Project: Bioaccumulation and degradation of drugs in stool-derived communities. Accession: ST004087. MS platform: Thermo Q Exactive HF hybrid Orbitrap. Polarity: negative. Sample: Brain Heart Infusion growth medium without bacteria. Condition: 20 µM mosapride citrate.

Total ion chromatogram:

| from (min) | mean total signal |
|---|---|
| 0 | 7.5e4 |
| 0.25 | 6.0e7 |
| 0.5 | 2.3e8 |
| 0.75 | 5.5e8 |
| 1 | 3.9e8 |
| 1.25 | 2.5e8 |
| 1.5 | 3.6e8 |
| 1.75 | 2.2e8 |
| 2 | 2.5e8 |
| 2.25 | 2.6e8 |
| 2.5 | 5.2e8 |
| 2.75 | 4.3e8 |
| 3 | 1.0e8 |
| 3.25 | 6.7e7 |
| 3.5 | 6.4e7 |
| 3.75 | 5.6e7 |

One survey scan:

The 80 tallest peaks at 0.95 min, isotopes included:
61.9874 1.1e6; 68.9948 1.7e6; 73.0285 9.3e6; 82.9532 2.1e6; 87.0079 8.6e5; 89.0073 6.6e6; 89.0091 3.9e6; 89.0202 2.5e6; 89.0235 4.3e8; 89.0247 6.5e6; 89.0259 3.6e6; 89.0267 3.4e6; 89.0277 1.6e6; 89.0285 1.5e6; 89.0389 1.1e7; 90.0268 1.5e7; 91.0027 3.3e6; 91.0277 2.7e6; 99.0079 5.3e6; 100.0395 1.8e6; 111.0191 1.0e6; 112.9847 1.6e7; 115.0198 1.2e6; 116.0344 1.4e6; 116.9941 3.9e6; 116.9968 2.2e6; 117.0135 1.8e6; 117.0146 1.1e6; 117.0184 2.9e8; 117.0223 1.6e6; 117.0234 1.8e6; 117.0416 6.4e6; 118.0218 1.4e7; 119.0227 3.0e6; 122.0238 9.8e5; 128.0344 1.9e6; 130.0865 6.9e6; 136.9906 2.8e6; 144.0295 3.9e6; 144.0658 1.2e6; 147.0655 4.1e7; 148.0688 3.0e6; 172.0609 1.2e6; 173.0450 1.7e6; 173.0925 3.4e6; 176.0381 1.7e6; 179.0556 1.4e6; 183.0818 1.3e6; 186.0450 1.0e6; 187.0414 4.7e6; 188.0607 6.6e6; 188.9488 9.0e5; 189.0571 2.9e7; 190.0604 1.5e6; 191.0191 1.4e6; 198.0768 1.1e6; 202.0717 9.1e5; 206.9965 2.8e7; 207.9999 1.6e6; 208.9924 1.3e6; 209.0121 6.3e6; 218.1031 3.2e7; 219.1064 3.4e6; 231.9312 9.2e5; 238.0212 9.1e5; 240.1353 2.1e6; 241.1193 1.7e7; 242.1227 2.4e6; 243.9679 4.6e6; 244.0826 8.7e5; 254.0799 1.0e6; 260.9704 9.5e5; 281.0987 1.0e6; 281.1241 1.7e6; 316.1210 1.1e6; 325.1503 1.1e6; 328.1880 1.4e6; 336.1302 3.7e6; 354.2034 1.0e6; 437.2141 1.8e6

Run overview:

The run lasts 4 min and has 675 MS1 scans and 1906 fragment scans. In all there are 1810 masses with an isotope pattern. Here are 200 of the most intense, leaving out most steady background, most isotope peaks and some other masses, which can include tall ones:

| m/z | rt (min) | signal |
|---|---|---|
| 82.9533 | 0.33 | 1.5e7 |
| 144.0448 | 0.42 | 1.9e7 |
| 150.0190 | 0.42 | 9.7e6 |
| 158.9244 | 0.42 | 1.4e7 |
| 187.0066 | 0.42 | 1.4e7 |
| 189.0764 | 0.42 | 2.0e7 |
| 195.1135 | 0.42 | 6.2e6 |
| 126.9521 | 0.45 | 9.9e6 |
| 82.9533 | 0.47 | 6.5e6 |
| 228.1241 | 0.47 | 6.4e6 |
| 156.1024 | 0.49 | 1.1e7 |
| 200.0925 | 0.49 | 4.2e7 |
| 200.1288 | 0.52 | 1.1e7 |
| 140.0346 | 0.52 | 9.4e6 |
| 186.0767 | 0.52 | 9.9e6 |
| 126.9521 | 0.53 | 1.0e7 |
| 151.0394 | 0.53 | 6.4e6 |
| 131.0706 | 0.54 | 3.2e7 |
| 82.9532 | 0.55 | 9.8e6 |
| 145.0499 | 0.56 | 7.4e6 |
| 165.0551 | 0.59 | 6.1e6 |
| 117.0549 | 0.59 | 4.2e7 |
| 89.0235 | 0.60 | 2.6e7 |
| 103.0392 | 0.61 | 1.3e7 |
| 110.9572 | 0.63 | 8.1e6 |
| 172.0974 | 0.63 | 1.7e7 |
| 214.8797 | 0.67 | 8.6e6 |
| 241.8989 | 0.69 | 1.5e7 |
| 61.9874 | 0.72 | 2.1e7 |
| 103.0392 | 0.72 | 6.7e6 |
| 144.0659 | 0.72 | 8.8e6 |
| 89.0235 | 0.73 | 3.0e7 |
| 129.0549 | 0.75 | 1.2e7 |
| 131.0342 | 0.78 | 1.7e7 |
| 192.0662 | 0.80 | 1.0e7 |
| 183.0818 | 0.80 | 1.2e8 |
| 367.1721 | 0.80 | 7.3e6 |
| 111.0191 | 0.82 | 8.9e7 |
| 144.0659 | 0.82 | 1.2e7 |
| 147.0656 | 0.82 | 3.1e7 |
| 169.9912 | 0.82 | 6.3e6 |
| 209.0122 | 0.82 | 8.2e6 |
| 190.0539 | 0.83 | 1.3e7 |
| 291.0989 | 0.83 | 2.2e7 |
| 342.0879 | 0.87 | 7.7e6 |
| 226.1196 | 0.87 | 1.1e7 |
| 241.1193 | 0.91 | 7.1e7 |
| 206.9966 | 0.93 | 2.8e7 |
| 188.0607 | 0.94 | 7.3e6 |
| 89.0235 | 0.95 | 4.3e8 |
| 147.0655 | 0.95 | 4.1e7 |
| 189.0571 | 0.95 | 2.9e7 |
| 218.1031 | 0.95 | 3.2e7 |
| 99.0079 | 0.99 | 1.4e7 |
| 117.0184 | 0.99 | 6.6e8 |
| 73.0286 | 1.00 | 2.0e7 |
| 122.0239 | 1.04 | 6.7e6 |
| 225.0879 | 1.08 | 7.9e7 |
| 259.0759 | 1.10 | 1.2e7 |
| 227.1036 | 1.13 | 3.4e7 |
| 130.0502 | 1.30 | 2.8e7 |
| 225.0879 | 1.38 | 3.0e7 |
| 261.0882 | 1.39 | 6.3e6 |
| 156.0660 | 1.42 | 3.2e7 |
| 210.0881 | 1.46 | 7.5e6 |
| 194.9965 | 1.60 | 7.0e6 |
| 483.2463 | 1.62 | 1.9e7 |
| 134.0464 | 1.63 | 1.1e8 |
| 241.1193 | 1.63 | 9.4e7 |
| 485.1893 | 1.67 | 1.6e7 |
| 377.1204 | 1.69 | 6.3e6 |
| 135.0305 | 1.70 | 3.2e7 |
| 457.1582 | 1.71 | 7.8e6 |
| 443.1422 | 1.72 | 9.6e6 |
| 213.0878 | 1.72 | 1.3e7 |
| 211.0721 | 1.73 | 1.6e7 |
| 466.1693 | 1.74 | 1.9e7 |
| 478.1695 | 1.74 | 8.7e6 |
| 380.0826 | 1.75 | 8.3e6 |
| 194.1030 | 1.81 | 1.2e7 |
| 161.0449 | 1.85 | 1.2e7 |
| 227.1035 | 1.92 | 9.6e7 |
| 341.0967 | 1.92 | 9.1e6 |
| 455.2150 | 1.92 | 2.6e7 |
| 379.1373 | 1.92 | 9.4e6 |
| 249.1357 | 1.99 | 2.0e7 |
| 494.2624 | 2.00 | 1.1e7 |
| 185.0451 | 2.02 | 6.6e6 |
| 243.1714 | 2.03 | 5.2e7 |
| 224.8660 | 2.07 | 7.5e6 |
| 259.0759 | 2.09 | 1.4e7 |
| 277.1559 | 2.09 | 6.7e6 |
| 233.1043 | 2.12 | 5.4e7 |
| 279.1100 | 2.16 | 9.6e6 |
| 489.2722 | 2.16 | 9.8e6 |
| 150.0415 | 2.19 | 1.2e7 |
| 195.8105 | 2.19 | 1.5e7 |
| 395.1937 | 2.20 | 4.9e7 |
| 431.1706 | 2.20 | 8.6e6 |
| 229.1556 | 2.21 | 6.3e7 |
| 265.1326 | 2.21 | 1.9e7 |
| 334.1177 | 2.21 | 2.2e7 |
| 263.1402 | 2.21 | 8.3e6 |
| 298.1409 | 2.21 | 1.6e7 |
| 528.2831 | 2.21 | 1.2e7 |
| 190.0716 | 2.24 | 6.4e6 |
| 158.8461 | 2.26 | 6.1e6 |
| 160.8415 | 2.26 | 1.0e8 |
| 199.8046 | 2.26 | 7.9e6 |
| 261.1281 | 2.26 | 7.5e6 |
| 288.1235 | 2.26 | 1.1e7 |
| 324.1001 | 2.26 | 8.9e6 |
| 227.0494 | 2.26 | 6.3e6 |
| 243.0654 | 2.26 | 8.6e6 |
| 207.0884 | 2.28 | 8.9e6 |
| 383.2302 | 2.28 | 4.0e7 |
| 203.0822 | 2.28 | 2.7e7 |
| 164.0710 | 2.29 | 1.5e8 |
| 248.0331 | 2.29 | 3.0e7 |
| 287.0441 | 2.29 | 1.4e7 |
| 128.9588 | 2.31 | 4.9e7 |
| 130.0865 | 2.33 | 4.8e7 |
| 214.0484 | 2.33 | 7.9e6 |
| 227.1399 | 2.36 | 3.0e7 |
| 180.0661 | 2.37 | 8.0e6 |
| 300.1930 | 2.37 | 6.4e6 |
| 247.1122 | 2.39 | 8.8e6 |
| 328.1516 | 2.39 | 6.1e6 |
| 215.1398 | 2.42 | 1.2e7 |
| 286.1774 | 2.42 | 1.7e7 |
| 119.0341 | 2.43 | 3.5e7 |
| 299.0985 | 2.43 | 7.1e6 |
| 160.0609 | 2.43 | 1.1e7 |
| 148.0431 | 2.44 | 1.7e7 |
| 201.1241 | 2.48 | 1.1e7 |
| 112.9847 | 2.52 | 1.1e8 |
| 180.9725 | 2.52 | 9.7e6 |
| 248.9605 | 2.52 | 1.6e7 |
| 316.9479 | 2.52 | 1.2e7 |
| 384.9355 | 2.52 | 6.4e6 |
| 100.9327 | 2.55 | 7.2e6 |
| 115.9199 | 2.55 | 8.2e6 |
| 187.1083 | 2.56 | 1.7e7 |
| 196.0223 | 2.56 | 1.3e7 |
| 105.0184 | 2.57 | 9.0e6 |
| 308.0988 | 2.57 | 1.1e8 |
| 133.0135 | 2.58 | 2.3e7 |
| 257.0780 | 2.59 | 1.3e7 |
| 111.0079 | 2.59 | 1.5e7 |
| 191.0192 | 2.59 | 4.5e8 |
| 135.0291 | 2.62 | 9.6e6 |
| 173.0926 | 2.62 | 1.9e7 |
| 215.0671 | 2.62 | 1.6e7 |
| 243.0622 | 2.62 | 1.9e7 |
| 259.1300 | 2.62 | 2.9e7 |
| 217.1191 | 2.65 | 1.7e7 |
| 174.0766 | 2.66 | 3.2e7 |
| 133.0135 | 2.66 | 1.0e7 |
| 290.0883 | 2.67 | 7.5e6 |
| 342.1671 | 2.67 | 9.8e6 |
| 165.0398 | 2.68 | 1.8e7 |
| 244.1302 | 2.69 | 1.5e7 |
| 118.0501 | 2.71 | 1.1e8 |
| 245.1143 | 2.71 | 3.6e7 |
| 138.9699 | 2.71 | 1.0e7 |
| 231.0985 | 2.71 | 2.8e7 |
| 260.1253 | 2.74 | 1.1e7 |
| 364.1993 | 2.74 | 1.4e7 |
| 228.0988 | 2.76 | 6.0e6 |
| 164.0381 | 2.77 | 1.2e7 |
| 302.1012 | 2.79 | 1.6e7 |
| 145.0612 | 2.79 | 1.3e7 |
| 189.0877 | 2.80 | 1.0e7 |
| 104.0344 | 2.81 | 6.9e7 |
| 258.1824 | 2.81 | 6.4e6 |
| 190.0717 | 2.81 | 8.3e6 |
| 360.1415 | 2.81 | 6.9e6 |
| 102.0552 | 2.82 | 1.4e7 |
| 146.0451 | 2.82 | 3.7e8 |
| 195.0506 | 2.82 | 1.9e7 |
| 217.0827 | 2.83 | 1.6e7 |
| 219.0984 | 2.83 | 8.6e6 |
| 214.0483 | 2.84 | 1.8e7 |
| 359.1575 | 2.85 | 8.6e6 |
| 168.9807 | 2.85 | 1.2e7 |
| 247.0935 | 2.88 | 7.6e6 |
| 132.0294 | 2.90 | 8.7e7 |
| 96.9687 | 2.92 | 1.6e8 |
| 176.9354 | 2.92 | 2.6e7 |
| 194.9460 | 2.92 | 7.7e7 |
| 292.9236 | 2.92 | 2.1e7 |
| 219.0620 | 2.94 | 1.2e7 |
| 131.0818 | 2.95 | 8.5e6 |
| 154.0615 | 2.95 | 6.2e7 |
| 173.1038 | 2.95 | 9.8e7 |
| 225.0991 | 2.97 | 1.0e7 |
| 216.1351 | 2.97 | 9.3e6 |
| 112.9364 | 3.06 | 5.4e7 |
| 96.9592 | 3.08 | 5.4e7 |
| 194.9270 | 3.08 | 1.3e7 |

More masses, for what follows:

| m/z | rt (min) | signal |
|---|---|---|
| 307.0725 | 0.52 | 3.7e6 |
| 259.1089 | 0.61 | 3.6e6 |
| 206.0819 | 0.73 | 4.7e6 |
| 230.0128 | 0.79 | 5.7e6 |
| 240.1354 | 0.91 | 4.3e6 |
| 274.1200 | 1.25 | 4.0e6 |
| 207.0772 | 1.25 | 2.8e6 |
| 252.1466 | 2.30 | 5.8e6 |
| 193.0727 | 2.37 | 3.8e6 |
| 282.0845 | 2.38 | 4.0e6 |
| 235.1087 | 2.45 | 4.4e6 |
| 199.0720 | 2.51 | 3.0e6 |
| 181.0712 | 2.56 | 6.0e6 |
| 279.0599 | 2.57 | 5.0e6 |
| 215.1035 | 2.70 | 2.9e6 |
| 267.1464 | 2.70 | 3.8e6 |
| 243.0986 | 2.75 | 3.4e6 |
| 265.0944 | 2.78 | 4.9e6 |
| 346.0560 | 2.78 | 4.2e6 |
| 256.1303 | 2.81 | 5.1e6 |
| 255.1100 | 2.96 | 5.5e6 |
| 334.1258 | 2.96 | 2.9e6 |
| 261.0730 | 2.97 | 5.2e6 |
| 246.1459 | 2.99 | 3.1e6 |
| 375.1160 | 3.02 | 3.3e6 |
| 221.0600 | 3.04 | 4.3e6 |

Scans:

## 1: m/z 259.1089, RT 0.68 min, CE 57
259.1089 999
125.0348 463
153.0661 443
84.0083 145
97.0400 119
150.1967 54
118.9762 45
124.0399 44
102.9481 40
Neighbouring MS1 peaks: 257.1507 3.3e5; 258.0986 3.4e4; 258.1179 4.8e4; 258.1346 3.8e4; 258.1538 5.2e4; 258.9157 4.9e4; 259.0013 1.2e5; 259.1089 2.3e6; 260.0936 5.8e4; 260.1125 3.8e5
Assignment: C14H16N2O3, seen as [M-H]-. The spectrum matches cyclo(tyrosyl-prolyl), O=C1C(Cc2ccc(O)cc2)N=C(O)C2CCCN12 (MSI level 2). Belongs to Carboxylic acids and derivatives.
Peaks:
- 84.0083: C3H2NO2-
- 97.0400: C4H5N2O-
- 124.0399: C6H6NO2-
- 125.0348: C5H5N2O2-
- 153.0661: C7H9N2O2- (*C1N=C(O)C2CCCN2C1=O)
- 259.1089: C14H15N2O3- precursor

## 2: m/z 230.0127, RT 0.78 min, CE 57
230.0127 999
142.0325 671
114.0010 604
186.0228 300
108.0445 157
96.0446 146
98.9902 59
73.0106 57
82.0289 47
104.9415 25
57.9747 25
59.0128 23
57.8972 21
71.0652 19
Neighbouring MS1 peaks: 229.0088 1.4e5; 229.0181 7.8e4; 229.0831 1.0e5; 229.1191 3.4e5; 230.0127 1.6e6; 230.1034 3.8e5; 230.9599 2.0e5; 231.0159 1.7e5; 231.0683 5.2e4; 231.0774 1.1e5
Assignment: [M-H]- of C8H9NO5S; best candidate, uncertain: O=C(O)C1CSC2(C(=O)O)CCC(=O)N12. Confidence 0.54. Class: Carboxylic acids and derivatives.
Possible structures for C8H9NO5S [M-H]- (probability):
- O=C(O)C1CSC2(C(=O)O)CCC(=O)N12 0.54
- none of these 0.46
Peaks:
- 73.0106: C3H5S-
- 82.0289: C4H4NO-
- 96.0446: C5H6NO-
- 98.9902: C4H3OS-
- 108.0445: C6H6NO-
- 114.0010: C4H4NOS-
- 142.0325: C6H8NOS- (C2O4 lost)
- 186.0228: C7H8NO3S- (CO2 lost)
- 230.0127: C8H8NO5S- precursor

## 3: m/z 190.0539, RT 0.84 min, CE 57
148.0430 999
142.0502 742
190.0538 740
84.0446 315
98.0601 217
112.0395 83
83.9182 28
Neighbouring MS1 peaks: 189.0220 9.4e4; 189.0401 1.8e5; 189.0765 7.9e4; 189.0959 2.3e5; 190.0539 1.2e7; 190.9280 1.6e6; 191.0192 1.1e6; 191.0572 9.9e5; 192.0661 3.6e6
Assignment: N-acetyl-dl-methionine, C7H13NO3S, [M-H]-, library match (level 2). SMILES CSCCC(N=C(C)O)C(=O)O. (Carboxylic acids and derivatives).
Peaks:
- 84.0446: C4H6NO-
- 98.0601: C5H8NO- (C2H4O2S lost)
- 112.0395: C5H6NO2- (C2H6OS lost)
- 142.0502: C6H8NO3- (CH4S lost)
- 148.0430: C5H10NO2S- (C2H2O lost)
- 190.0538: C7H12NO3S- precursor

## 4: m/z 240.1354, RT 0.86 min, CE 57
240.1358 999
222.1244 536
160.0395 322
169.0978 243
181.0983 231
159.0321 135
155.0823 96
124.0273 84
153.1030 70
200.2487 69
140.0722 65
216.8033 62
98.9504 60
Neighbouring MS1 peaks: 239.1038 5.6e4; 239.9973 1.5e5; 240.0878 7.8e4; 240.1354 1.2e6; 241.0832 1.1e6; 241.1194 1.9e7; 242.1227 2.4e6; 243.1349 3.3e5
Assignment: Tentatively CC(C)CC1NC(=O)C(CCC(N)=O)NC1=O or a related isomer (C11H19N3O3, [M-H]-). Confidence 0.56. Class: Carboxylic acids and derivatives.
Peaks:
- 140.0722: C7H10NO2-
- 153.1030: C8H13N2O- (C3H5NO2 lost)
- 155.0823: C7H11N2O2- (C4H7NO lost)
- 169.0978: C8H13N2O2- (C3H5NO lost)
- 181.0983: C9H13N2O2- (C2H5NO lost)
- 222.1244: C11H16N3O2- (H2O lost)
- 240.1358: C11H18N3O3- precursor

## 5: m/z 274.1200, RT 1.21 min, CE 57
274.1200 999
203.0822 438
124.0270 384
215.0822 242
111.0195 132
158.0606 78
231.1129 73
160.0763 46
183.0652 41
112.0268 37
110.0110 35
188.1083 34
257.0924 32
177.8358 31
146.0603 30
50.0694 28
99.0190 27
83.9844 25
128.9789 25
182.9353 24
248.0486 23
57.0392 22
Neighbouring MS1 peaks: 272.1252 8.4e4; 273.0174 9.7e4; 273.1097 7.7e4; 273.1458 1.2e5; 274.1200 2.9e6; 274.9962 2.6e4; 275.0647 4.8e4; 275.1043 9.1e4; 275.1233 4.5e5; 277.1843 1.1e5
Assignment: [M-H]- of C14H17N3O3; probably Cyclo(S-Phe-S-Gln), NC(=O)CCC1NC(=O)C(Cc2ccccc2)NC1=O or a near isomer. Confidence 0.70. Class: Carboxylic acids and derivatives.
Peaks:
- 99.0190: C3H3N2O2-
- 111.0195: C4H3N2O2-
- 146.0603: C9H8NO-
- 158.0606: C10H8NO-
- 160.0763: C10H10NO-
- 188.1083: C12H14NO- (C2H2N2O2 lost)
- 203.0822: C11H11N2O2- (C3H5NO lost)
- 215.0822: C12H11N2O2- (C2H5NO lost)
- 231.1129: C13H15N2O2- (HNCO lost)
- 257.0924: C14H13N2O3- (NH3 lost)
- 274.1200: C14H16N3O3- precursor

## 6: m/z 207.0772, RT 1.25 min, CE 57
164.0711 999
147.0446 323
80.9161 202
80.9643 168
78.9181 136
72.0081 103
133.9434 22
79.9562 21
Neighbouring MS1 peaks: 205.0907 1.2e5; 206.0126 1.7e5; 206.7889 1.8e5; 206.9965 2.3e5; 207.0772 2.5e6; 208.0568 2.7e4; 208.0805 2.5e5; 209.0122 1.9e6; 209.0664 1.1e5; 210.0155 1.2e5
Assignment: Likely N-carbamoylphenylalanine, NC(=O)NC(Cc1ccccc1)C(=O)O (C10H12N2O3, [M-H]-). Confidence 0.77. Class: Carboxylic acids and derivatives.
Possible structures for C10H12N2O3 [M-H]- (probability):
- N-carbamoylphenylalanine, NC(=O)NC(Cc1ccccc1)C(=O)O 0.77
- none of these 0.23
Peaks:
- 72.0081: C2H2NO2-
- 147.0446: C9H7O2- (*C(Cc1ccccc1)C(=O)O)
- 164.0711: C9H10NO2- (HNCO lost)

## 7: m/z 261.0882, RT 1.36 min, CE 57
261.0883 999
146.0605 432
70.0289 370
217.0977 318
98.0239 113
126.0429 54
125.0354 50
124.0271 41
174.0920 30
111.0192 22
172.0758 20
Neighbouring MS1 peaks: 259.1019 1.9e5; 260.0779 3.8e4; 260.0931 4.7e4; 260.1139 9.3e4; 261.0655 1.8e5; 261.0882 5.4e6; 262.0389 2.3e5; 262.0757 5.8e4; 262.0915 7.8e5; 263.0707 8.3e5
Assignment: Tentatively O=C(O)CC1NC(=O)C(Cc2ccccc2)NC1=O or a related isomer (C13H14N2O4, [M-H]-). Confidence 0.67. Class: Carboxylic acids and derivatives.
Peaks:
- 70.0289: C3H4NO-
- 98.0239: C4H4NO2-
- 111.0192: C4H3N2O2-
- 125.0354: C5H5N2O2-
- 146.0605: C9H8NO-
- 172.0758: C11H10NO- (C2H3NO3 lost)
- 174.0920: C11H12NO- (C2HNO3 lost)
- 217.0977: C12H13N2O2- (CO2 lost)
- 261.0883: C13H13N2O4- precursor

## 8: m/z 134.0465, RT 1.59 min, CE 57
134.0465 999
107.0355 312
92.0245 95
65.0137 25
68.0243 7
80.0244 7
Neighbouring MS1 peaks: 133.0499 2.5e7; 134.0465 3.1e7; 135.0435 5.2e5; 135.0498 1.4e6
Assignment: [M-H]- of Adenine (C5H5N5); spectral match. Nc1nc[nH]c2ncnc1-2.
Peaks:
- 65.0137: C3HN2- (C2H3N3 lost)
- 80.0244: C3H2N3- (C2H2N2 lost)
- 92.0245: C4H2N3- (CH2N2 lost)
- 107.0355: C4H3N4- (HCN lost)
- 134.0465: C5H4N5- precursor

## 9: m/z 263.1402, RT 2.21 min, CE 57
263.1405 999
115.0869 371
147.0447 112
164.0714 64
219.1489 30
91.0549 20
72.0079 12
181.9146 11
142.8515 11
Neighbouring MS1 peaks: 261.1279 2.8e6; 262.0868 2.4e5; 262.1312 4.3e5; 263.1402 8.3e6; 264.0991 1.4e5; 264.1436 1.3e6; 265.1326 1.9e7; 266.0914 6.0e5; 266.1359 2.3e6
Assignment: C14H20N2O3, seen as [M-H]-. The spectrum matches Valylphenylalanine, CC(C)C(N)C(=O)NC(Cc1ccccc1)C(=O)O (MSI level 2). A positional isomer or stereoisomer could give the same spectrum.
Peaks:
- 91.0549: C7H7- (*Cc1ccccc1)
- 115.0869: C5H11N2O- (*NC(=O)C(N)C(C)C)
- 147.0447: C9H7O2- (*C(Cc1ccccc1)C(=O)O)
- 164.0714: C9H10NO2- (*NC(Cc1ccccc1)C(=O)O)
- 219.1489: C13H19N2O- (CO2 lost)
- 263.1405: C14H19N2O3- precursor

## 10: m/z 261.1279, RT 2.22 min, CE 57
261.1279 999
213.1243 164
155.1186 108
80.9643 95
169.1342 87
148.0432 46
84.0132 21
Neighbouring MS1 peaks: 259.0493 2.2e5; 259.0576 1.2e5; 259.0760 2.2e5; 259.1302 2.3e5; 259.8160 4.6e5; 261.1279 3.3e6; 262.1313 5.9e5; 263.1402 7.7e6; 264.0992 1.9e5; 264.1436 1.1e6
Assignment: Tentatively Leu-met, CSCCC(NC(=O)C(N)CC(C)C)C(=O)O or a related isomer (C11H22N2O3S, [M-H]-). Confidence 0.54.
Possible structures for C11H22N2O3S [M-H]- (probability):
- H-Ile-Met-OH, CCC(C)C(N)C(=O)NC(CCSC)C(=O)O 0.18
- Leu-met, CSCCC(NC(=O)C(N)CC(C)C)C(=O)O 0.18
- none of these 0.64
Peaks:
- 80.9643: HO3S-
- 148.0432: C5H10NO2S-
- 155.1186: C8H15N2O-
- 169.1342: C9H17N2O- (C2H4O2S lost)
- 213.1243: C10H17N2O3- (CH4S lost)
- 261.1279: C11H21N2O3S- precursor

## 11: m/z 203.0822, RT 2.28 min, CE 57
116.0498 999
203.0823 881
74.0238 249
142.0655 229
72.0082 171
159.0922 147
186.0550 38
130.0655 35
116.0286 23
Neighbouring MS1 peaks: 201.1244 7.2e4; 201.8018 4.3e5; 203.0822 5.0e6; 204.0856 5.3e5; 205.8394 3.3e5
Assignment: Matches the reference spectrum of Tryptophan. Formula C11H12N2O2, ion [M-H]-, structure NC(Cc1c[nH]c2ccccc12)C(=O)O. Regioisomers cannot be ruled out by MS2.
Peaks:
- 72.0082: C2H2NO2-
- 74.0238: C2H4NO2- glycinate
- 116.0498: C8H6N- (*c1c[nH]c2ccccc12)
- 130.0655: C9H8N- (*Cc1c[nH]c2ccccc12)
- 142.0655: C10H8N- (CH3NO2 lost)
- 159.0922: C10H11N2- (CO2 lost)
- 186.0550: C11H8NO2- (NH3 lost)
- 203.0823: C11H11N2O2- precursor

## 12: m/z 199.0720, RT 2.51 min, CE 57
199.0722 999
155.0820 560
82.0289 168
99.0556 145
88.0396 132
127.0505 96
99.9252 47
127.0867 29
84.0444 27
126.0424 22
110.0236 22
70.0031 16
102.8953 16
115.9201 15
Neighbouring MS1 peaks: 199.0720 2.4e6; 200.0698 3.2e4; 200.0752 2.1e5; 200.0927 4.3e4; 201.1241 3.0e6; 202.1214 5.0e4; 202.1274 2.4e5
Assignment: [M-H]- of C8H12N2O4; probably 2-[[(2S)-5-oxopyrrolidine-2-carbonyl]amino]propanoic acid, CC(NC(=O)C1CCC(=O)N1)C(=O)O or a near isomer. Confidence 0.73. Class: Carboxylic acids and derivatives.
Peaks:
- 82.0289: C4H4NO-
- 84.0444: C4H6NO-
- 88.0396: C3H6NO2-
- 99.0556: C4H7N2O-
- 127.0505: C5H7N2O2- (C3H4O2 lost)
- 127.0867: C6H11N2O- (C2O3 lost)
- 155.0820: C7H11N2O2- (CO2 lost)
- 199.0722: C8H11N2O4- precursor

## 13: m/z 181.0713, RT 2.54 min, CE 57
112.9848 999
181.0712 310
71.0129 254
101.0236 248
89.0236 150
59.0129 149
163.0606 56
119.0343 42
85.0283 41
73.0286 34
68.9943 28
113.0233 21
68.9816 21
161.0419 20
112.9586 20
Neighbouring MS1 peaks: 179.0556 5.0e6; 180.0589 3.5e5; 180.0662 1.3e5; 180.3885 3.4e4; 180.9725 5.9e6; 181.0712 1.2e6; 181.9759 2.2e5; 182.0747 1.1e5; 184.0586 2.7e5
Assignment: [M-H]- of C6H14O6; probably Mannitol, OCC(O)C(O)C(O)C(O)CO or a near isomer. The spectrum may be mixed.

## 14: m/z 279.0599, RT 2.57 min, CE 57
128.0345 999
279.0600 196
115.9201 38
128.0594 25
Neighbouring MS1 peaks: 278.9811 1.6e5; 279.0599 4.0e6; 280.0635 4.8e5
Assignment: Tentatively PyroGlu-Glu, O=C(O)CCC(NC(=O)C1CCC(=O)N1)C(=O)O or a related isomer (C10H14N2O6, [M+Na-2H]-). Confidence 0.65. Class: Carboxylic acids and derivatives. This ion alone may not settle the call.
Peaks:
- 128.0345: C5H6NO3-
- 279.0600: C10H12N2NaO6- precursor

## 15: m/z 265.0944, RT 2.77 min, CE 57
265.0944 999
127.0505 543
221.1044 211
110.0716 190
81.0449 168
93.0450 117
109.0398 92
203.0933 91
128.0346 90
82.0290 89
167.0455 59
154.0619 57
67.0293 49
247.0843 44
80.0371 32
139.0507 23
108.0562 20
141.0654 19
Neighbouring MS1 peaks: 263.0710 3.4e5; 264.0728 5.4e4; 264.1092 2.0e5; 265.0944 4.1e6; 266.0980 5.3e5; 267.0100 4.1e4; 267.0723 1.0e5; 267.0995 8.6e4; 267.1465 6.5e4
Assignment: [M-H]- of C11H14N4O4; probably O=C1CCC(C(=O)NC(Cc2cnc[nH]2)C(=O)O)N1 or a near isomer. Confidence 0.71. Class: Carboxylic acids and derivatives.
Peaks:
- 67.0293: C3H3N2-
- 81.0449: C4H5N2-
- 82.0290: C4H4NO-
- 93.0450: C5H5N2-
- 109.0398: C5H5N2O-
- 110.0716: C5H8N3-
- 127.0505: C5H7N2O2-
- 128.0346: C5H6NO3-
- 139.0507: C6H7N2O2-
- 154.0619: C6H8N3O2-
- 167.0455: C7H7N2O3- (C4H6N2O lost)
- 203.0933: C10H11N4O- (CH2O3 lost)
- 221.1044: C10H13N4O2- (CO2 lost)
- 247.0843: C11H11N4O3- (H2O lost)
- 265.0944: C11H13N4O4- precursor

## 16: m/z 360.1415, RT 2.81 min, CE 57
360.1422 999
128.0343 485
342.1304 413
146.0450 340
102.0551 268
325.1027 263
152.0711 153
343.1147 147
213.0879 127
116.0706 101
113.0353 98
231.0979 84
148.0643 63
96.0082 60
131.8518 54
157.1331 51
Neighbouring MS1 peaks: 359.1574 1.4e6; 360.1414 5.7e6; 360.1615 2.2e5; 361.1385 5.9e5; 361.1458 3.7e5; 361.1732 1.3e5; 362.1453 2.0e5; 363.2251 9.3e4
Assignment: [M-H]- of C14H23N3O8; probably Asp-Val-Glu, CC(C)C(NC(=O)C(N)CC(=O)O)C(=O)NC(CCC(=O)O)C(=O)O or a near isomer. Confidence 0.70. Class: Polypeptides.
Peaks:
- 96.0082: C4H2NO2-
- 102.0551: C4H8NO2-
- 113.0353: C4H5N2O2-
- 116.0706: C5H10NO2-
- 128.0343: C5H6NO3-
- 146.0450: C5H8NO4-
- 152.0711: C8H10NO2-
- 157.1331: C8H17N2O-
- 213.0879: C9H13N2O4-
- 231.0979: C9H15N2O5-
- 325.1027: C14H17N2O7- (H2O + NH3 lost)
- 342.1304: C14H20N3O7- (H2O lost)
- 343.1147: C14H19N2O8- (NH3 lost)
- 360.1422: C14H22N3O8- precursor

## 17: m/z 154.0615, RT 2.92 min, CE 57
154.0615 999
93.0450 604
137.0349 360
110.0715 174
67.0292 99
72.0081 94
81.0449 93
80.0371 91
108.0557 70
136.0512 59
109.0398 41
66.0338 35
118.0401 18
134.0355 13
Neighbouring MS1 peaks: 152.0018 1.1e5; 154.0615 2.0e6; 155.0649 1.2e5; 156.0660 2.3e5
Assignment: [M-H]-, C6H9N3O2, NC(Cc1cnc[nH]1)C(=O)O, histidine [level 2] A positional isomer or stereoisomer could give the same spectrum.
Peaks:
- 66.0338: C4H4N- (C2H4N2O2 lost)
- 67.0292: C3H3N2- (C3H5NO2 lost)
- 72.0081: C2H2NO2- (C4H6N2 lost)
- 81.0449: C4H5N2- (*Cc1cnc[nH]1)
- 93.0450: C5H5N2- (CH3NO2 lost)
- 108.0557: C5H6N3- (CH2O2 lost)
- 109.0398: C5H5N2O- (CH3NO lost)
- 110.0715: C5H8N3- (CO2 lost)
- 118.0401: C6H4N3- (2 H2O lost)
- 136.0512: C6H6N3O- (H2O lost)
- 137.0349: C6H5N2O2- (NH3 lost)
- 154.0615: C6H8N3O2- precursor

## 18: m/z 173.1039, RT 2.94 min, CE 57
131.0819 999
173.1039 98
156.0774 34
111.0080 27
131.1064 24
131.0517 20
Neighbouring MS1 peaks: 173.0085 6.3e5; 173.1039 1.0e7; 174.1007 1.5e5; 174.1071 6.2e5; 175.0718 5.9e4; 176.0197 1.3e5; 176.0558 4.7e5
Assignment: C6H14N4O2, seen as [M-H]-; assigned to Arginine, NC(N)=NCCCC(N)C(=O)O. Confidence 0.92. Class: Carboxylic acids and derivatives.
Possible structures for C6H14N4O2 [M-H]- (probability):
- Arginine, NC(N)=NCCCC(N)C(=O)O 0.92
- none of these 0.08
Peaks:
- 131.0819: C5H11N2O2- (CH2N2 lost)
- 173.1039: C6H13N4O2- precursor

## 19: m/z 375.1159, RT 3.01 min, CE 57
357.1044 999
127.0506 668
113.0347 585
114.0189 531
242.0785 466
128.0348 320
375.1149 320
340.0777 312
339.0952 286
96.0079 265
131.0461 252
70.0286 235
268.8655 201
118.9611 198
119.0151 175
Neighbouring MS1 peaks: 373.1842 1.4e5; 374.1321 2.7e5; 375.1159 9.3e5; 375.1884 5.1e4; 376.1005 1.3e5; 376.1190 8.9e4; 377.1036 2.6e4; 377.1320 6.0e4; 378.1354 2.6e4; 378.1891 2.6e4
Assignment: [M-H]- of C13H20N4O9; probably Asp-Glu-Asn, NC(=O)CC(NC(=O)C(CCC(=O)O)NC(=O)C(N)CC(=O)O)C(=O)O or a near isomer. Confidence 0.72. Class: Polypeptides.
Peaks:
- 70.0286: C3H4NO-
- 96.0079: C4H2NO2-
- 113.0347: C4H5N2O2-
- 114.0189: C4H4NO3-
- 127.0506: C5H7N2O2-
- 128.0348: C5H6NO3-
- 131.0461: C4H7N2O3-
- 339.0952: C13H15N4O7- (2 H2O lost)
- 340.0777: C13H14N3O8- (H2O + NH3 lost)
- 357.1044: C13H17N4O8- (H2O lost)
- 375.1149: C13H19N4O9- precursor

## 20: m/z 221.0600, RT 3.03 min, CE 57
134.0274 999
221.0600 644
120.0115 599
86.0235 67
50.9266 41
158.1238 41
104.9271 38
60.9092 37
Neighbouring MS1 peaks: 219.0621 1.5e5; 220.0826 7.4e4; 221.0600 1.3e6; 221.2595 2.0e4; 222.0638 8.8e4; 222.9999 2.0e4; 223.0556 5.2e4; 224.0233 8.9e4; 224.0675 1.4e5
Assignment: C7H14N2O4S, seen as [M-H]-; assigned to Cystathionine, NC(CCSCC(N)C(=O)O)C(=O)O. Confidence 0.96. Class: Carboxylic acids and derivatives.
Possible structures for C7H14N2O4S [M-H]- (probability):
- Cystathionine, NC(CCSCC(N)C(=O)O)C(=O)O 0.96
- none of these 0.04
Peaks:
- 86.0235: C3H4NO2-
- 120.0115: C3H6NO2S-
- 134.0274: C4H8NO2S- (C3H5NO2 lost)
- 221.0600: C7H13N2O4S- precursor

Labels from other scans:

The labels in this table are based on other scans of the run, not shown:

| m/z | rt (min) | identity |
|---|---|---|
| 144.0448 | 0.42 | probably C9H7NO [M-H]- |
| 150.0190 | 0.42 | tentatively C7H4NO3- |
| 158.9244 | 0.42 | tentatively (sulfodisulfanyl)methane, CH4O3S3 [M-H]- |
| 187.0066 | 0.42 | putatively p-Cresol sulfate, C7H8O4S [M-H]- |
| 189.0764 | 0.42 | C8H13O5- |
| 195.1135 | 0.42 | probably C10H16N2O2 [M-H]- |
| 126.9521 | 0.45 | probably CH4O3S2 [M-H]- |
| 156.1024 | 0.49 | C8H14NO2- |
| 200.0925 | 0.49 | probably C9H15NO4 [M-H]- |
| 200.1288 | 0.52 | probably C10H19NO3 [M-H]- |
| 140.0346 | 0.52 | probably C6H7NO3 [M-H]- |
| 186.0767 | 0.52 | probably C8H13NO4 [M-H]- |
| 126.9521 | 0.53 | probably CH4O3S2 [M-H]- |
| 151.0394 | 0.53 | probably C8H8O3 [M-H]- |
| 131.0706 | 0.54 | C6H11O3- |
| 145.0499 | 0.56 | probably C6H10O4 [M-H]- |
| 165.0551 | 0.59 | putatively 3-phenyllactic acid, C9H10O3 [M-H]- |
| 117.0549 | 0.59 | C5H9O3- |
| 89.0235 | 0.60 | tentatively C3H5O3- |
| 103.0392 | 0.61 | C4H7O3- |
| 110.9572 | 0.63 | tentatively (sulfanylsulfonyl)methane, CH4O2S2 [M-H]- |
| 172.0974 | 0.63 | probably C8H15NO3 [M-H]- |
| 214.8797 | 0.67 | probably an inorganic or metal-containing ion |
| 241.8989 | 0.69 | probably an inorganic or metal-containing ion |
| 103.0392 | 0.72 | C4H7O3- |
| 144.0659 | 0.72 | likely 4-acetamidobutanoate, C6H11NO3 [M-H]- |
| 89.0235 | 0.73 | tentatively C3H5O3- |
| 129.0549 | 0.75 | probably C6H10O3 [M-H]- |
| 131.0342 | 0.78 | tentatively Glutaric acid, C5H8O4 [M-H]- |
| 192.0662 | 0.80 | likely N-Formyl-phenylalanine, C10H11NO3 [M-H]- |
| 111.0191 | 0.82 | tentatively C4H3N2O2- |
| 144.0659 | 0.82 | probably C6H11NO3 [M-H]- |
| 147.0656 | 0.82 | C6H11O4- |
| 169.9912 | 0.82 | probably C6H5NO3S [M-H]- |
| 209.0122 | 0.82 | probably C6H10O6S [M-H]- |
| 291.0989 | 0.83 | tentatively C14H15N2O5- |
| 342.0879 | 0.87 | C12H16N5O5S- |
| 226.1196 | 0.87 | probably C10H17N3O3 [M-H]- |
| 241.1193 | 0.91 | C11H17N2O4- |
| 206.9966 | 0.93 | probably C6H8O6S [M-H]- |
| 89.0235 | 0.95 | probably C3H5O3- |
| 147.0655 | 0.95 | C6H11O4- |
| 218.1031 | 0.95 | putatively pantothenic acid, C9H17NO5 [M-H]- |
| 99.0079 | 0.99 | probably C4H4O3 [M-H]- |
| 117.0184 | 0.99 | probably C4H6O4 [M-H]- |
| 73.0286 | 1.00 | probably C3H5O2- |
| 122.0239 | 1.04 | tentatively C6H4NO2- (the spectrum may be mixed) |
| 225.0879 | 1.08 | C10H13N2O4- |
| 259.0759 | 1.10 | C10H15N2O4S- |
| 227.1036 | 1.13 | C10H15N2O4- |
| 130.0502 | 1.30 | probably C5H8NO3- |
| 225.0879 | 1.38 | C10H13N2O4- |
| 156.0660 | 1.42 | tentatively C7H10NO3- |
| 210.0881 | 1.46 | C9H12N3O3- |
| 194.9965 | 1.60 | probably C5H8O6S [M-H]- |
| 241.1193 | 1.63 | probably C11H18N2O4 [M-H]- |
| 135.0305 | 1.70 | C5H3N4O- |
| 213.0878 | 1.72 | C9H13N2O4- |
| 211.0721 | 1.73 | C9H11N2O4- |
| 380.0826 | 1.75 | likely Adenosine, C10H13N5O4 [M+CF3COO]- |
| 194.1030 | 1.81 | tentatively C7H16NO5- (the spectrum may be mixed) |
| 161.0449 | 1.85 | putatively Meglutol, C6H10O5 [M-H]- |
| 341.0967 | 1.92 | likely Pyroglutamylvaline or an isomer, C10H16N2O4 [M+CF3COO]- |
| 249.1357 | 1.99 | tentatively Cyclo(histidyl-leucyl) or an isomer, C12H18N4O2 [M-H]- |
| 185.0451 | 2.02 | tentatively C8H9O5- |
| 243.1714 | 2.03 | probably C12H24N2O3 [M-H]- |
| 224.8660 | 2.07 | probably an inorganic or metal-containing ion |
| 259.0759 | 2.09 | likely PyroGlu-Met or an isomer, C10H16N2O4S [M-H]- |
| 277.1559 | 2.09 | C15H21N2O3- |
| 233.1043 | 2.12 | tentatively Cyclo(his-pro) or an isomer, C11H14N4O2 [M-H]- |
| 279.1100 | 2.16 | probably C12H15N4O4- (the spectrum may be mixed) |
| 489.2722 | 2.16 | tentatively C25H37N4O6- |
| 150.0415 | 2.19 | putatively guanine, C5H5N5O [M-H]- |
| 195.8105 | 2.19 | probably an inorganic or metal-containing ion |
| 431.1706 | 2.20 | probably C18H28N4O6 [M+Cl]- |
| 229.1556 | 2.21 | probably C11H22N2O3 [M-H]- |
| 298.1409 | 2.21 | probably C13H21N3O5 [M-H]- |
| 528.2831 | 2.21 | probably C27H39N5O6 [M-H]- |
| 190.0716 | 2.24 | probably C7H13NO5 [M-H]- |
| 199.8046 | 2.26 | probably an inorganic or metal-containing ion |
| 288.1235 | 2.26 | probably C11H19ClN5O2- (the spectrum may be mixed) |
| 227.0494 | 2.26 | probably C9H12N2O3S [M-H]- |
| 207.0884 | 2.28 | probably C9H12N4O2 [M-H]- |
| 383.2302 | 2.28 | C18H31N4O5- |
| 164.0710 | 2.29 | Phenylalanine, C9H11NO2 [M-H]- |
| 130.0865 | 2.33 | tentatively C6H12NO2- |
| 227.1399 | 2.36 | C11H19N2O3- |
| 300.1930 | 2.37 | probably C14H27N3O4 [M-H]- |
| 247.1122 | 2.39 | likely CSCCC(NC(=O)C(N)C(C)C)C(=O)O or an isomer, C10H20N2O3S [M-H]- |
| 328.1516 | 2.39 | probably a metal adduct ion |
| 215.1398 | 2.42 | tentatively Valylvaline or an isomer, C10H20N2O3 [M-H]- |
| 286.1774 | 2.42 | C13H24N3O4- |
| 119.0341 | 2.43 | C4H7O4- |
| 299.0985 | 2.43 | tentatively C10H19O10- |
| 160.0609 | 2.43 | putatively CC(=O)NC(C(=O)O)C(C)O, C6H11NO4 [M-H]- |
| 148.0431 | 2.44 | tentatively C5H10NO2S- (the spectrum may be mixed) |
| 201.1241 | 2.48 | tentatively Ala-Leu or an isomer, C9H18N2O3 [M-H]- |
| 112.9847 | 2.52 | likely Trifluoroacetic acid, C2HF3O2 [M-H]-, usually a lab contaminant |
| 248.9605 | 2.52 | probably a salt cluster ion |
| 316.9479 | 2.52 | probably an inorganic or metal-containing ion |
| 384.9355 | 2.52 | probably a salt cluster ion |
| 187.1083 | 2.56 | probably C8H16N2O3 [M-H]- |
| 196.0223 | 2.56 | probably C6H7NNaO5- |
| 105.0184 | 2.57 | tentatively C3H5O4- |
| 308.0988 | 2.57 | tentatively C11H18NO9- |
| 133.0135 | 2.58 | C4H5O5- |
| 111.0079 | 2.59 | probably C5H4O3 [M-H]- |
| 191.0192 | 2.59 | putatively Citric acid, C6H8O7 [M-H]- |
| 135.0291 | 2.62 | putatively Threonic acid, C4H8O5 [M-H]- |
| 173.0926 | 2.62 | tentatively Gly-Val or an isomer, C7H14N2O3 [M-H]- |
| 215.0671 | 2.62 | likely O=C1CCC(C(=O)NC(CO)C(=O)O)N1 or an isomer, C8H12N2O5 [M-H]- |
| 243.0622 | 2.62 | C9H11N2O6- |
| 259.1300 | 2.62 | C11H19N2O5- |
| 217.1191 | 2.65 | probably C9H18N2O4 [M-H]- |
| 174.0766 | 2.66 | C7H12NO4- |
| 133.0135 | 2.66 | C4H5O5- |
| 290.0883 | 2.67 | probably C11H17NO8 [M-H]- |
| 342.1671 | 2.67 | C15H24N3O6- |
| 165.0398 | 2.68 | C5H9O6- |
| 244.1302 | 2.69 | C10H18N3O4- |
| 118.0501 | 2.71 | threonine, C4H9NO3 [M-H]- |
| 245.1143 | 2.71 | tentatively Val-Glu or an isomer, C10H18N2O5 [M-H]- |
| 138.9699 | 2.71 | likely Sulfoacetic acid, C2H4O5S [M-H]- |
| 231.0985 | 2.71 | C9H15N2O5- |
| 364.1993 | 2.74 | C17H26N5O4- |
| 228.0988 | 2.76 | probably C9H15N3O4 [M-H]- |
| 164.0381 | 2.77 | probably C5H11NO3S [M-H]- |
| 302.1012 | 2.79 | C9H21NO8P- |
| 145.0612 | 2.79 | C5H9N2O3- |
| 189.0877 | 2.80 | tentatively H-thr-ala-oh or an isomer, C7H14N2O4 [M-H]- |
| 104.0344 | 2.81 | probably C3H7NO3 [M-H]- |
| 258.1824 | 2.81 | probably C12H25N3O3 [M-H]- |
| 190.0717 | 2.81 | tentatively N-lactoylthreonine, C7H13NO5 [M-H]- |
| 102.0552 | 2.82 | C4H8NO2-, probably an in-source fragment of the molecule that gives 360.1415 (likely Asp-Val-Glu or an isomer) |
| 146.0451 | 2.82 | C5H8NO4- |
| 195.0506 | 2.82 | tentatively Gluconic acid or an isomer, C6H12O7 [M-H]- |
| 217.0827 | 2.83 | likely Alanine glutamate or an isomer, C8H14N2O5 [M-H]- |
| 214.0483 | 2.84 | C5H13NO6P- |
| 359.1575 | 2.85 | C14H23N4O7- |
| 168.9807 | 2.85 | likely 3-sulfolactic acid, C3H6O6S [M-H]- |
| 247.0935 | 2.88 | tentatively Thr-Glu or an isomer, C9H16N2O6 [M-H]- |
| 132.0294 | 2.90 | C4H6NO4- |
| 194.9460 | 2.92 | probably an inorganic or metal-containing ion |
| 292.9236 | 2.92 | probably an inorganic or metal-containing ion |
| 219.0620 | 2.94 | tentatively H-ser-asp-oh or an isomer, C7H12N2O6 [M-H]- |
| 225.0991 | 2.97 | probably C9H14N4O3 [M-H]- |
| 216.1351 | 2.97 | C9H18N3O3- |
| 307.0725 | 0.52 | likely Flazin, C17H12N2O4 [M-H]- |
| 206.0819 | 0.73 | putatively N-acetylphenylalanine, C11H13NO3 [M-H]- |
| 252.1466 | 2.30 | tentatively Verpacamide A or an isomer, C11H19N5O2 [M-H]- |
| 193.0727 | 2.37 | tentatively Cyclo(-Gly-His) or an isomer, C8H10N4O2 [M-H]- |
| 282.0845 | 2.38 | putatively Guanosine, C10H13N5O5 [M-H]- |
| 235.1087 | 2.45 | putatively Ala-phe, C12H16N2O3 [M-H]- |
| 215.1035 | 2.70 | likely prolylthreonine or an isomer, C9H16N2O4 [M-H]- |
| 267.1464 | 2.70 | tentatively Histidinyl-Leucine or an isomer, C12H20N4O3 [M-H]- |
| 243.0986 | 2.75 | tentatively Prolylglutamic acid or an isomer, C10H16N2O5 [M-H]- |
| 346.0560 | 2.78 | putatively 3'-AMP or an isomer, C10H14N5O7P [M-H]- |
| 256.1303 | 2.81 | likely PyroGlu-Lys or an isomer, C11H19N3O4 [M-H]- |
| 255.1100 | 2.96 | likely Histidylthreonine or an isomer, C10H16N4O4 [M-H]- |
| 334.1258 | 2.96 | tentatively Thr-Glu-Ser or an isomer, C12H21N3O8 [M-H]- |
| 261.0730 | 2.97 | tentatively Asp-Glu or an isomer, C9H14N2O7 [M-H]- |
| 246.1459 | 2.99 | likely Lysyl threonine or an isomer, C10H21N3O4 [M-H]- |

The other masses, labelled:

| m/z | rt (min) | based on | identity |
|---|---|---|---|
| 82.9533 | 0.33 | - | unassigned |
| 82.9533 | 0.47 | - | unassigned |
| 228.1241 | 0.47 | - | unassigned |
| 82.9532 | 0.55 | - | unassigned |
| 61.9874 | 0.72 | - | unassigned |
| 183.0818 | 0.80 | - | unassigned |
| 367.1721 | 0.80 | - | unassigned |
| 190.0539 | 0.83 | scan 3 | putatively N-acetyl-dl-methionine, C7H13NO3S [M-H]- |
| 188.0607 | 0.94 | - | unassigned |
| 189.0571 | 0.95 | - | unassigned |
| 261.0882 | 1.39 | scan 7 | tentatively O=C(O)CC1NC(=O)C(Cc2ccccc2)NC1=O or an isomer, C13H14N2O4 [M-H]- |
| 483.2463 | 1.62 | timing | probably [2M-H]- of the molecule that gives 241.1193 (C11H18N2O4) |
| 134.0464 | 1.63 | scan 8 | putatively Adenine, C5H5N5 [M-H]- |
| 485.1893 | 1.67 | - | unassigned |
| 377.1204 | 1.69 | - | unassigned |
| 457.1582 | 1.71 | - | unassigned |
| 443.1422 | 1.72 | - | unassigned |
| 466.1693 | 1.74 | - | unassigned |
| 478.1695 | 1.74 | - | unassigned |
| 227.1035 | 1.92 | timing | probably [M-H]- of the molecule that gives 341.0967 (likely Pyroglutamylvaline or an isomer) |
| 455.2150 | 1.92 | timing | probably [2M-H]- of the molecule that gives 341.0967 (likely Pyroglutamylvaline or an isomer) |
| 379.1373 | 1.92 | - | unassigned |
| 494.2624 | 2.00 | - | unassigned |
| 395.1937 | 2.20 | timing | probably [M-H]- of the molecule that gives 431.1706 (C18H28N4O6) |
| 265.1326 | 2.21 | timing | probably [M+Cl]- of the molecule that gives 229.1556 (C11H22N2O3) |
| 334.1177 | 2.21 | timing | probably [M+Cl]- of the molecule that gives 298.1409 (C13H21N3O5) |
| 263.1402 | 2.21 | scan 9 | putatively Valylphenylalanine, C14H20N2O3 [M-H]- |
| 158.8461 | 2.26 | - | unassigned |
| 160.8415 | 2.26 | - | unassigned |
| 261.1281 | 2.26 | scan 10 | tentatively Leu-met or an isomer, C11H22N2O3S [M-H]- |
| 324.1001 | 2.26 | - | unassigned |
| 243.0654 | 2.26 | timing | probably [M+Cl]- of the molecule that gives 207.0884 (C9H12N4O2) |
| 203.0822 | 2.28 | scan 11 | putatively Tryptophan, C11H12N2O2 [M-H]- |
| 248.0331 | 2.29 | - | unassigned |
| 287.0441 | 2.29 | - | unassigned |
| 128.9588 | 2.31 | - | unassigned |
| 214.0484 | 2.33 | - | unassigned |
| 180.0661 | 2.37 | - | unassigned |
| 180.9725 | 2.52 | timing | probably [M-H+HCOONa]- of the molecule that gives 112.9847 (likely Trifluoroacetic acid), usually a lab contaminant |
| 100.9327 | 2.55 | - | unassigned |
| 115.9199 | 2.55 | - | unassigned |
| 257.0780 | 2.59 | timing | probably [M-H]- of the molecule that gives 279.0599 (tentatively PyroGlu-Glu or an isomer) |
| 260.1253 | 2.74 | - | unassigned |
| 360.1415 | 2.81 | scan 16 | likely Asp-Val-Glu or an isomer, C14H23N3O8 [M-H]- |
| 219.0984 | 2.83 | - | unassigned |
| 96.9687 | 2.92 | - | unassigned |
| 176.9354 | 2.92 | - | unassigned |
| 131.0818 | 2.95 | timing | probably an in-source fragment of the molecule that gives 173.1038 (Arginine) |
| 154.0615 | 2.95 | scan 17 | putatively histidine, C6H9N3O2 [M-H]- |
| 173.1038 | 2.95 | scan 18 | Arginine, C6H14N4O2 [M-H]- |
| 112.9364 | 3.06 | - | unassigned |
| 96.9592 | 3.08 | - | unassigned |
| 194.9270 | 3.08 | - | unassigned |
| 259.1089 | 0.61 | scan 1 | putatively cyclo(tyrosyl-prolyl), C14H16N2O3 [M-H]- |
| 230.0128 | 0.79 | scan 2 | tentatively O=C(O)C1CSC2(C(=O)O)CCC(=O)N12, C8H9NO5S [M-H]- |
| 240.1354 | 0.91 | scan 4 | tentatively CC(C)CC1NC(=O)C(CCC(N)=O)NC1=O or an isomer, C11H19N3O3 [M-H]- |
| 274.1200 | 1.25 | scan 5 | likely Cyclo(S-Phe-S-Gln) or an isomer, C14H17N3O3 [M-H]- |
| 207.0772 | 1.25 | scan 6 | likely N-carbamoylphenylalanine, C10H12N2O3 [M-H]- |
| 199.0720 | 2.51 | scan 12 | likely 2-[[(2S)-5-oxopyrrolidine-2-carbonyl]amino]propanoic acid or an isomer, C8H12N2O4 [M-H]- |
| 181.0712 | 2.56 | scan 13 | likely Mannitol or an isomer, C6H14O6 [M-H]- (the spectrum may be mixed) |
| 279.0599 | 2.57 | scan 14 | tentatively PyroGlu-Glu or an isomer, C10H14N2O6 [M+Na-2H]- |
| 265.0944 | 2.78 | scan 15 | likely O=C1CCC(C(=O)NC(Cc2cnc[nH]2)C(=O)O)N1 or an isomer, C11H14N4O4 [M-H]- |
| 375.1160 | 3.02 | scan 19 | likely Asp-Glu-Asn or an isomer, C13H20N4O9 [M-H]- |
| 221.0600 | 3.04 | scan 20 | Cystathionine, C7H14N2O4S [M-H]- |

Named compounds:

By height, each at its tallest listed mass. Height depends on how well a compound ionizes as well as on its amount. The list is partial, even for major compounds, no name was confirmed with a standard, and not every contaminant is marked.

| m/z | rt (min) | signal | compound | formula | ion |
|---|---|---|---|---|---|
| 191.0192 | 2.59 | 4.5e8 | putatively Citric acid | C6H8O7 | [M-H]- |
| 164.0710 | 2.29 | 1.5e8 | Phenylalanine | C9H11NO2 | [M-H]- |
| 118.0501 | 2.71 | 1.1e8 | threonine | C4H9NO3 | [M-H]- |
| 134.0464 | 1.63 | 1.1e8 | putatively Adenine | C5H5N5 | [M-H]- |
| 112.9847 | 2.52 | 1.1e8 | likely Trifluoroacetic acid, usually a lab contaminant | C2HF3O2 | [M-H]- |
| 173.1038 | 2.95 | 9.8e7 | Arginine | C6H14N4O2 | [M-H]- |
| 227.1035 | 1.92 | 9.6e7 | likely Pyroglutamylvaline or an isomer | C10H16N2O4 | probably [M-H]- |
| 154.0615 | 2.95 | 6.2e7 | putatively histidine | C6H9N3O2 | [M-H]- |
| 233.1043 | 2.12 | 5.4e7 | tentatively Cyclo(his-pro) or an isomer | C11H14N4O2 | [M-H]- |
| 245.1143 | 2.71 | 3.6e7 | tentatively Val-Glu or an isomer | C10H18N2O5 | [M-H]- |
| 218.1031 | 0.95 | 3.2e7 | putatively pantothenic acid | C9H17NO5 | [M-H]- |
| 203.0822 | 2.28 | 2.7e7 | putatively Tryptophan | C11H12N2O2 | [M-H]- |
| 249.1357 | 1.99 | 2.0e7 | tentatively Cyclo(histidyl-leucyl) or an isomer | C12H18N4O2 | [M-H]- |
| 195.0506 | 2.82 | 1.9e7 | tentatively Gluconic acid or an isomer | C6H12O7 | [M-H]- |
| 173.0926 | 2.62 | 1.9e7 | tentatively Gly-Val or an isomer | C7H14N2O3 | [M-H]- |
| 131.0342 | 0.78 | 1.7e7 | tentatively Glutaric acid | C5H8O4 | [M-H]- |
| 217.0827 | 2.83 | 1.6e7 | likely Alanine glutamate or an isomer | C8H14N2O5 | [M-H]- |
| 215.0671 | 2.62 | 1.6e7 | likely O=C1CCC(C(=O)NC(CO)C(=O)O)N1 or an isomer | C8H12N2O5 | [M-H]- |
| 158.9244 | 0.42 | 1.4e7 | tentatively (sulfodisulfanyl)methane | CH4O3S3 | [M-H]- |
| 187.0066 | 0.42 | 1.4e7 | putatively p-Cresol sulfate | C7H8O4S | [M-H]- |
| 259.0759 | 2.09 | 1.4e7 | likely PyroGlu-Met or an isomer | C10H16N2O4S | [M-H]- |
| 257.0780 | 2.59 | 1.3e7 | tentatively PyroGlu-Glu or an isomer | C10H14N2O6 | probably [M-H]- |
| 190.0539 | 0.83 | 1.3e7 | putatively N-acetyl-dl-methionine | C7H13NO3S | [M-H]- |
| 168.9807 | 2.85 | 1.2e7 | likely 3-sulfolactic acid | C3H6O6S | [M-H]- |
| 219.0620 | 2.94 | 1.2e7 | tentatively H-ser-asp-oh or an isomer | C7H12N2O6 | [M-H]- |
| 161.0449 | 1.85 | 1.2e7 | putatively Meglutol | C6H10O5 | [M-H]- |
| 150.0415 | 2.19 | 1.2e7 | putatively guanine | C5H5N5O | [M-H]- |
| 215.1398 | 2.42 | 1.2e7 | tentatively Valylvaline or an isomer | C10H20N2O3 | [M-H]- |
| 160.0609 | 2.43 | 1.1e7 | putatively CC(=O)NC(C(=O)O)C(C)O | C6H11NO4 | [M-H]- |
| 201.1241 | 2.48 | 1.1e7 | tentatively Ala-Leu or an isomer | C9H18N2O3 | [M-H]- |
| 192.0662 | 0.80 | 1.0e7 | likely N-Formyl-phenylalanine | C10H11NO3 | [M-H]- |
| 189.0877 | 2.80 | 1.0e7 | tentatively H-thr-ala-oh or an isomer | C7H14N2O4 | [M-H]- |
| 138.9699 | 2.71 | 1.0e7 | likely Sulfoacetic acid | C2H4O5S | [M-H]- |
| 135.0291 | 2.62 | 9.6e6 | putatively Threonic acid | C4H8O5 | [M-H]- |
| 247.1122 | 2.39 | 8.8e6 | likely CSCCC(NC(=O)C(N)C(C)C)C(=O)O or an isomer | C10H20N2O3S | [M-H]- |
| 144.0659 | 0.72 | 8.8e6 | likely 4-acetamidobutanoate | C6H11NO3 | [M-H]- |
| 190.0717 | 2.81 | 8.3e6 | tentatively N-lactoylthreonine | C7H13NO5 | [M-H]- |
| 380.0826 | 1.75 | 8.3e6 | likely Adenosine | C10H13N5O4 | [M+CF3COO]- |
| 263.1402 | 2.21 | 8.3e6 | putatively Valylphenylalanine | C14H20N2O3 | [M-H]- |
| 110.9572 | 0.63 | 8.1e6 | tentatively (sulfanylsulfonyl)methane | CH4O2S2 | [M-H]- |
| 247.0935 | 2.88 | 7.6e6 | tentatively Thr-Glu or an isomer | C9H16N2O6 | [M-H]- |
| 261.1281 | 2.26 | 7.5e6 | tentatively Leu-met or an isomer | C11H22N2O3S | [M-H]- |
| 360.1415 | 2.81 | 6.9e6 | likely Asp-Val-Glu or an isomer | C14H23N3O8 | [M-H]- |
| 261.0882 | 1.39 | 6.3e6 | tentatively O=C(O)CC1NC(=O)C(Cc2ccccc2)NC1=O or an isomer | C13H14N2O4 | [M-H]- |
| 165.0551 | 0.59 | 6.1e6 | putatively 3-phenyllactic acid | C9H10O3 | [M-H]- |
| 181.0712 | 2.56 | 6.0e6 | likely Mannitol or an isomer (the spectrum may be mixed) | C6H14O6 | [M-H]- |
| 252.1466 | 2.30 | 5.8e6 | tentatively Verpacamide A or an isomer | C11H19N5O2 | [M-H]- |
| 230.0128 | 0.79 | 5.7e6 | tentatively O=C(O)C1CSC2(C(=O)O)CCC(=O)N12 | C8H9NO5S | [M-H]- |
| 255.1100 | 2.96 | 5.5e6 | likely Histidylthreonine or an isomer | C10H16N4O4 | [M-H]- |
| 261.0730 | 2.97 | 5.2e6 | tentatively Asp-Glu or an isomer | C9H14N2O7 | [M-H]- |
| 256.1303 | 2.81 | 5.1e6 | likely PyroGlu-Lys or an isomer | C11H19N3O4 | [M-H]- |
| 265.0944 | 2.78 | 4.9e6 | likely O=C1CCC(C(=O)NC(Cc2cnc[nH]2)C(=O)O)N1 or an isomer | C11H14N4O4 | [M-H]- |
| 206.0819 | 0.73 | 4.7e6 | putatively N-acetylphenylalanine | C11H13NO3 | [M-H]- |
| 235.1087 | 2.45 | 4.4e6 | putatively Ala-phe | C12H16N2O3 | [M-H]- |
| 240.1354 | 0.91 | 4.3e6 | tentatively CC(C)CC1NC(=O)C(CCC(N)=O)NC1=O or an isomer | C11H19N3O3 | [M-H]- |
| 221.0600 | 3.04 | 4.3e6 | Cystathionine | C7H14N2O4S | [M-H]- |
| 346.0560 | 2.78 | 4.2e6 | putatively 3'-AMP or an isomer | C10H14N5O7P | [M-H]- |
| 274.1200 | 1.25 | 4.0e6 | likely Cyclo(S-Phe-S-Gln) or an isomer | C14H17N3O3 | [M-H]- |
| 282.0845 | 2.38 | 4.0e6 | putatively Guanosine | C10H13N5O5 | [M-H]- |
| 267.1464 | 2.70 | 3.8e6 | tentatively Histidinyl-Leucine or an isomer | C12H20N4O3 | [M-H]- |
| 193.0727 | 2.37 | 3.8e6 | tentatively Cyclo(-Gly-His) or an isomer | C8H10N4O2 | [M-H]- |
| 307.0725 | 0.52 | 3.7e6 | likely Flazin | C17H12N2O4 | [M-H]- |
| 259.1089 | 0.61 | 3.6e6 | putatively cyclo(tyrosyl-prolyl) | C14H16N2O3 | [M-H]- |
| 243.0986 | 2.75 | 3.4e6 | tentatively Prolylglutamic acid or an isomer | C10H16N2O5 | [M-H]- |
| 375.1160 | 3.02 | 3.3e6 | likely Asp-Glu-Asn or an isomer | C13H20N4O9 | [M-H]- |
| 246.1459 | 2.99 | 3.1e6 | likely Lysyl threonine or an isomer | C10H21N3O4 | [M-H]- |
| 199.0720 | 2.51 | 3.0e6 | likely 2-[[(2S)-5-oxopyrrolidine-2-carbonyl]amino]propanoic acid or an isomer | C8H12N2O4 | [M-H]- |
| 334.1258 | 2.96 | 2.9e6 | tentatively Thr-Glu-Ser or an isomer | C12H21N3O8 | [M-H]- |
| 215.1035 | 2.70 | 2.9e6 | likely prolylthreonine or an isomer | C9H16N2O4 | [M-H]- |
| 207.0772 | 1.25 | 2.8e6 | likely N-carbamoylphenylalanine | C10H12N2O3 | [M-H]- |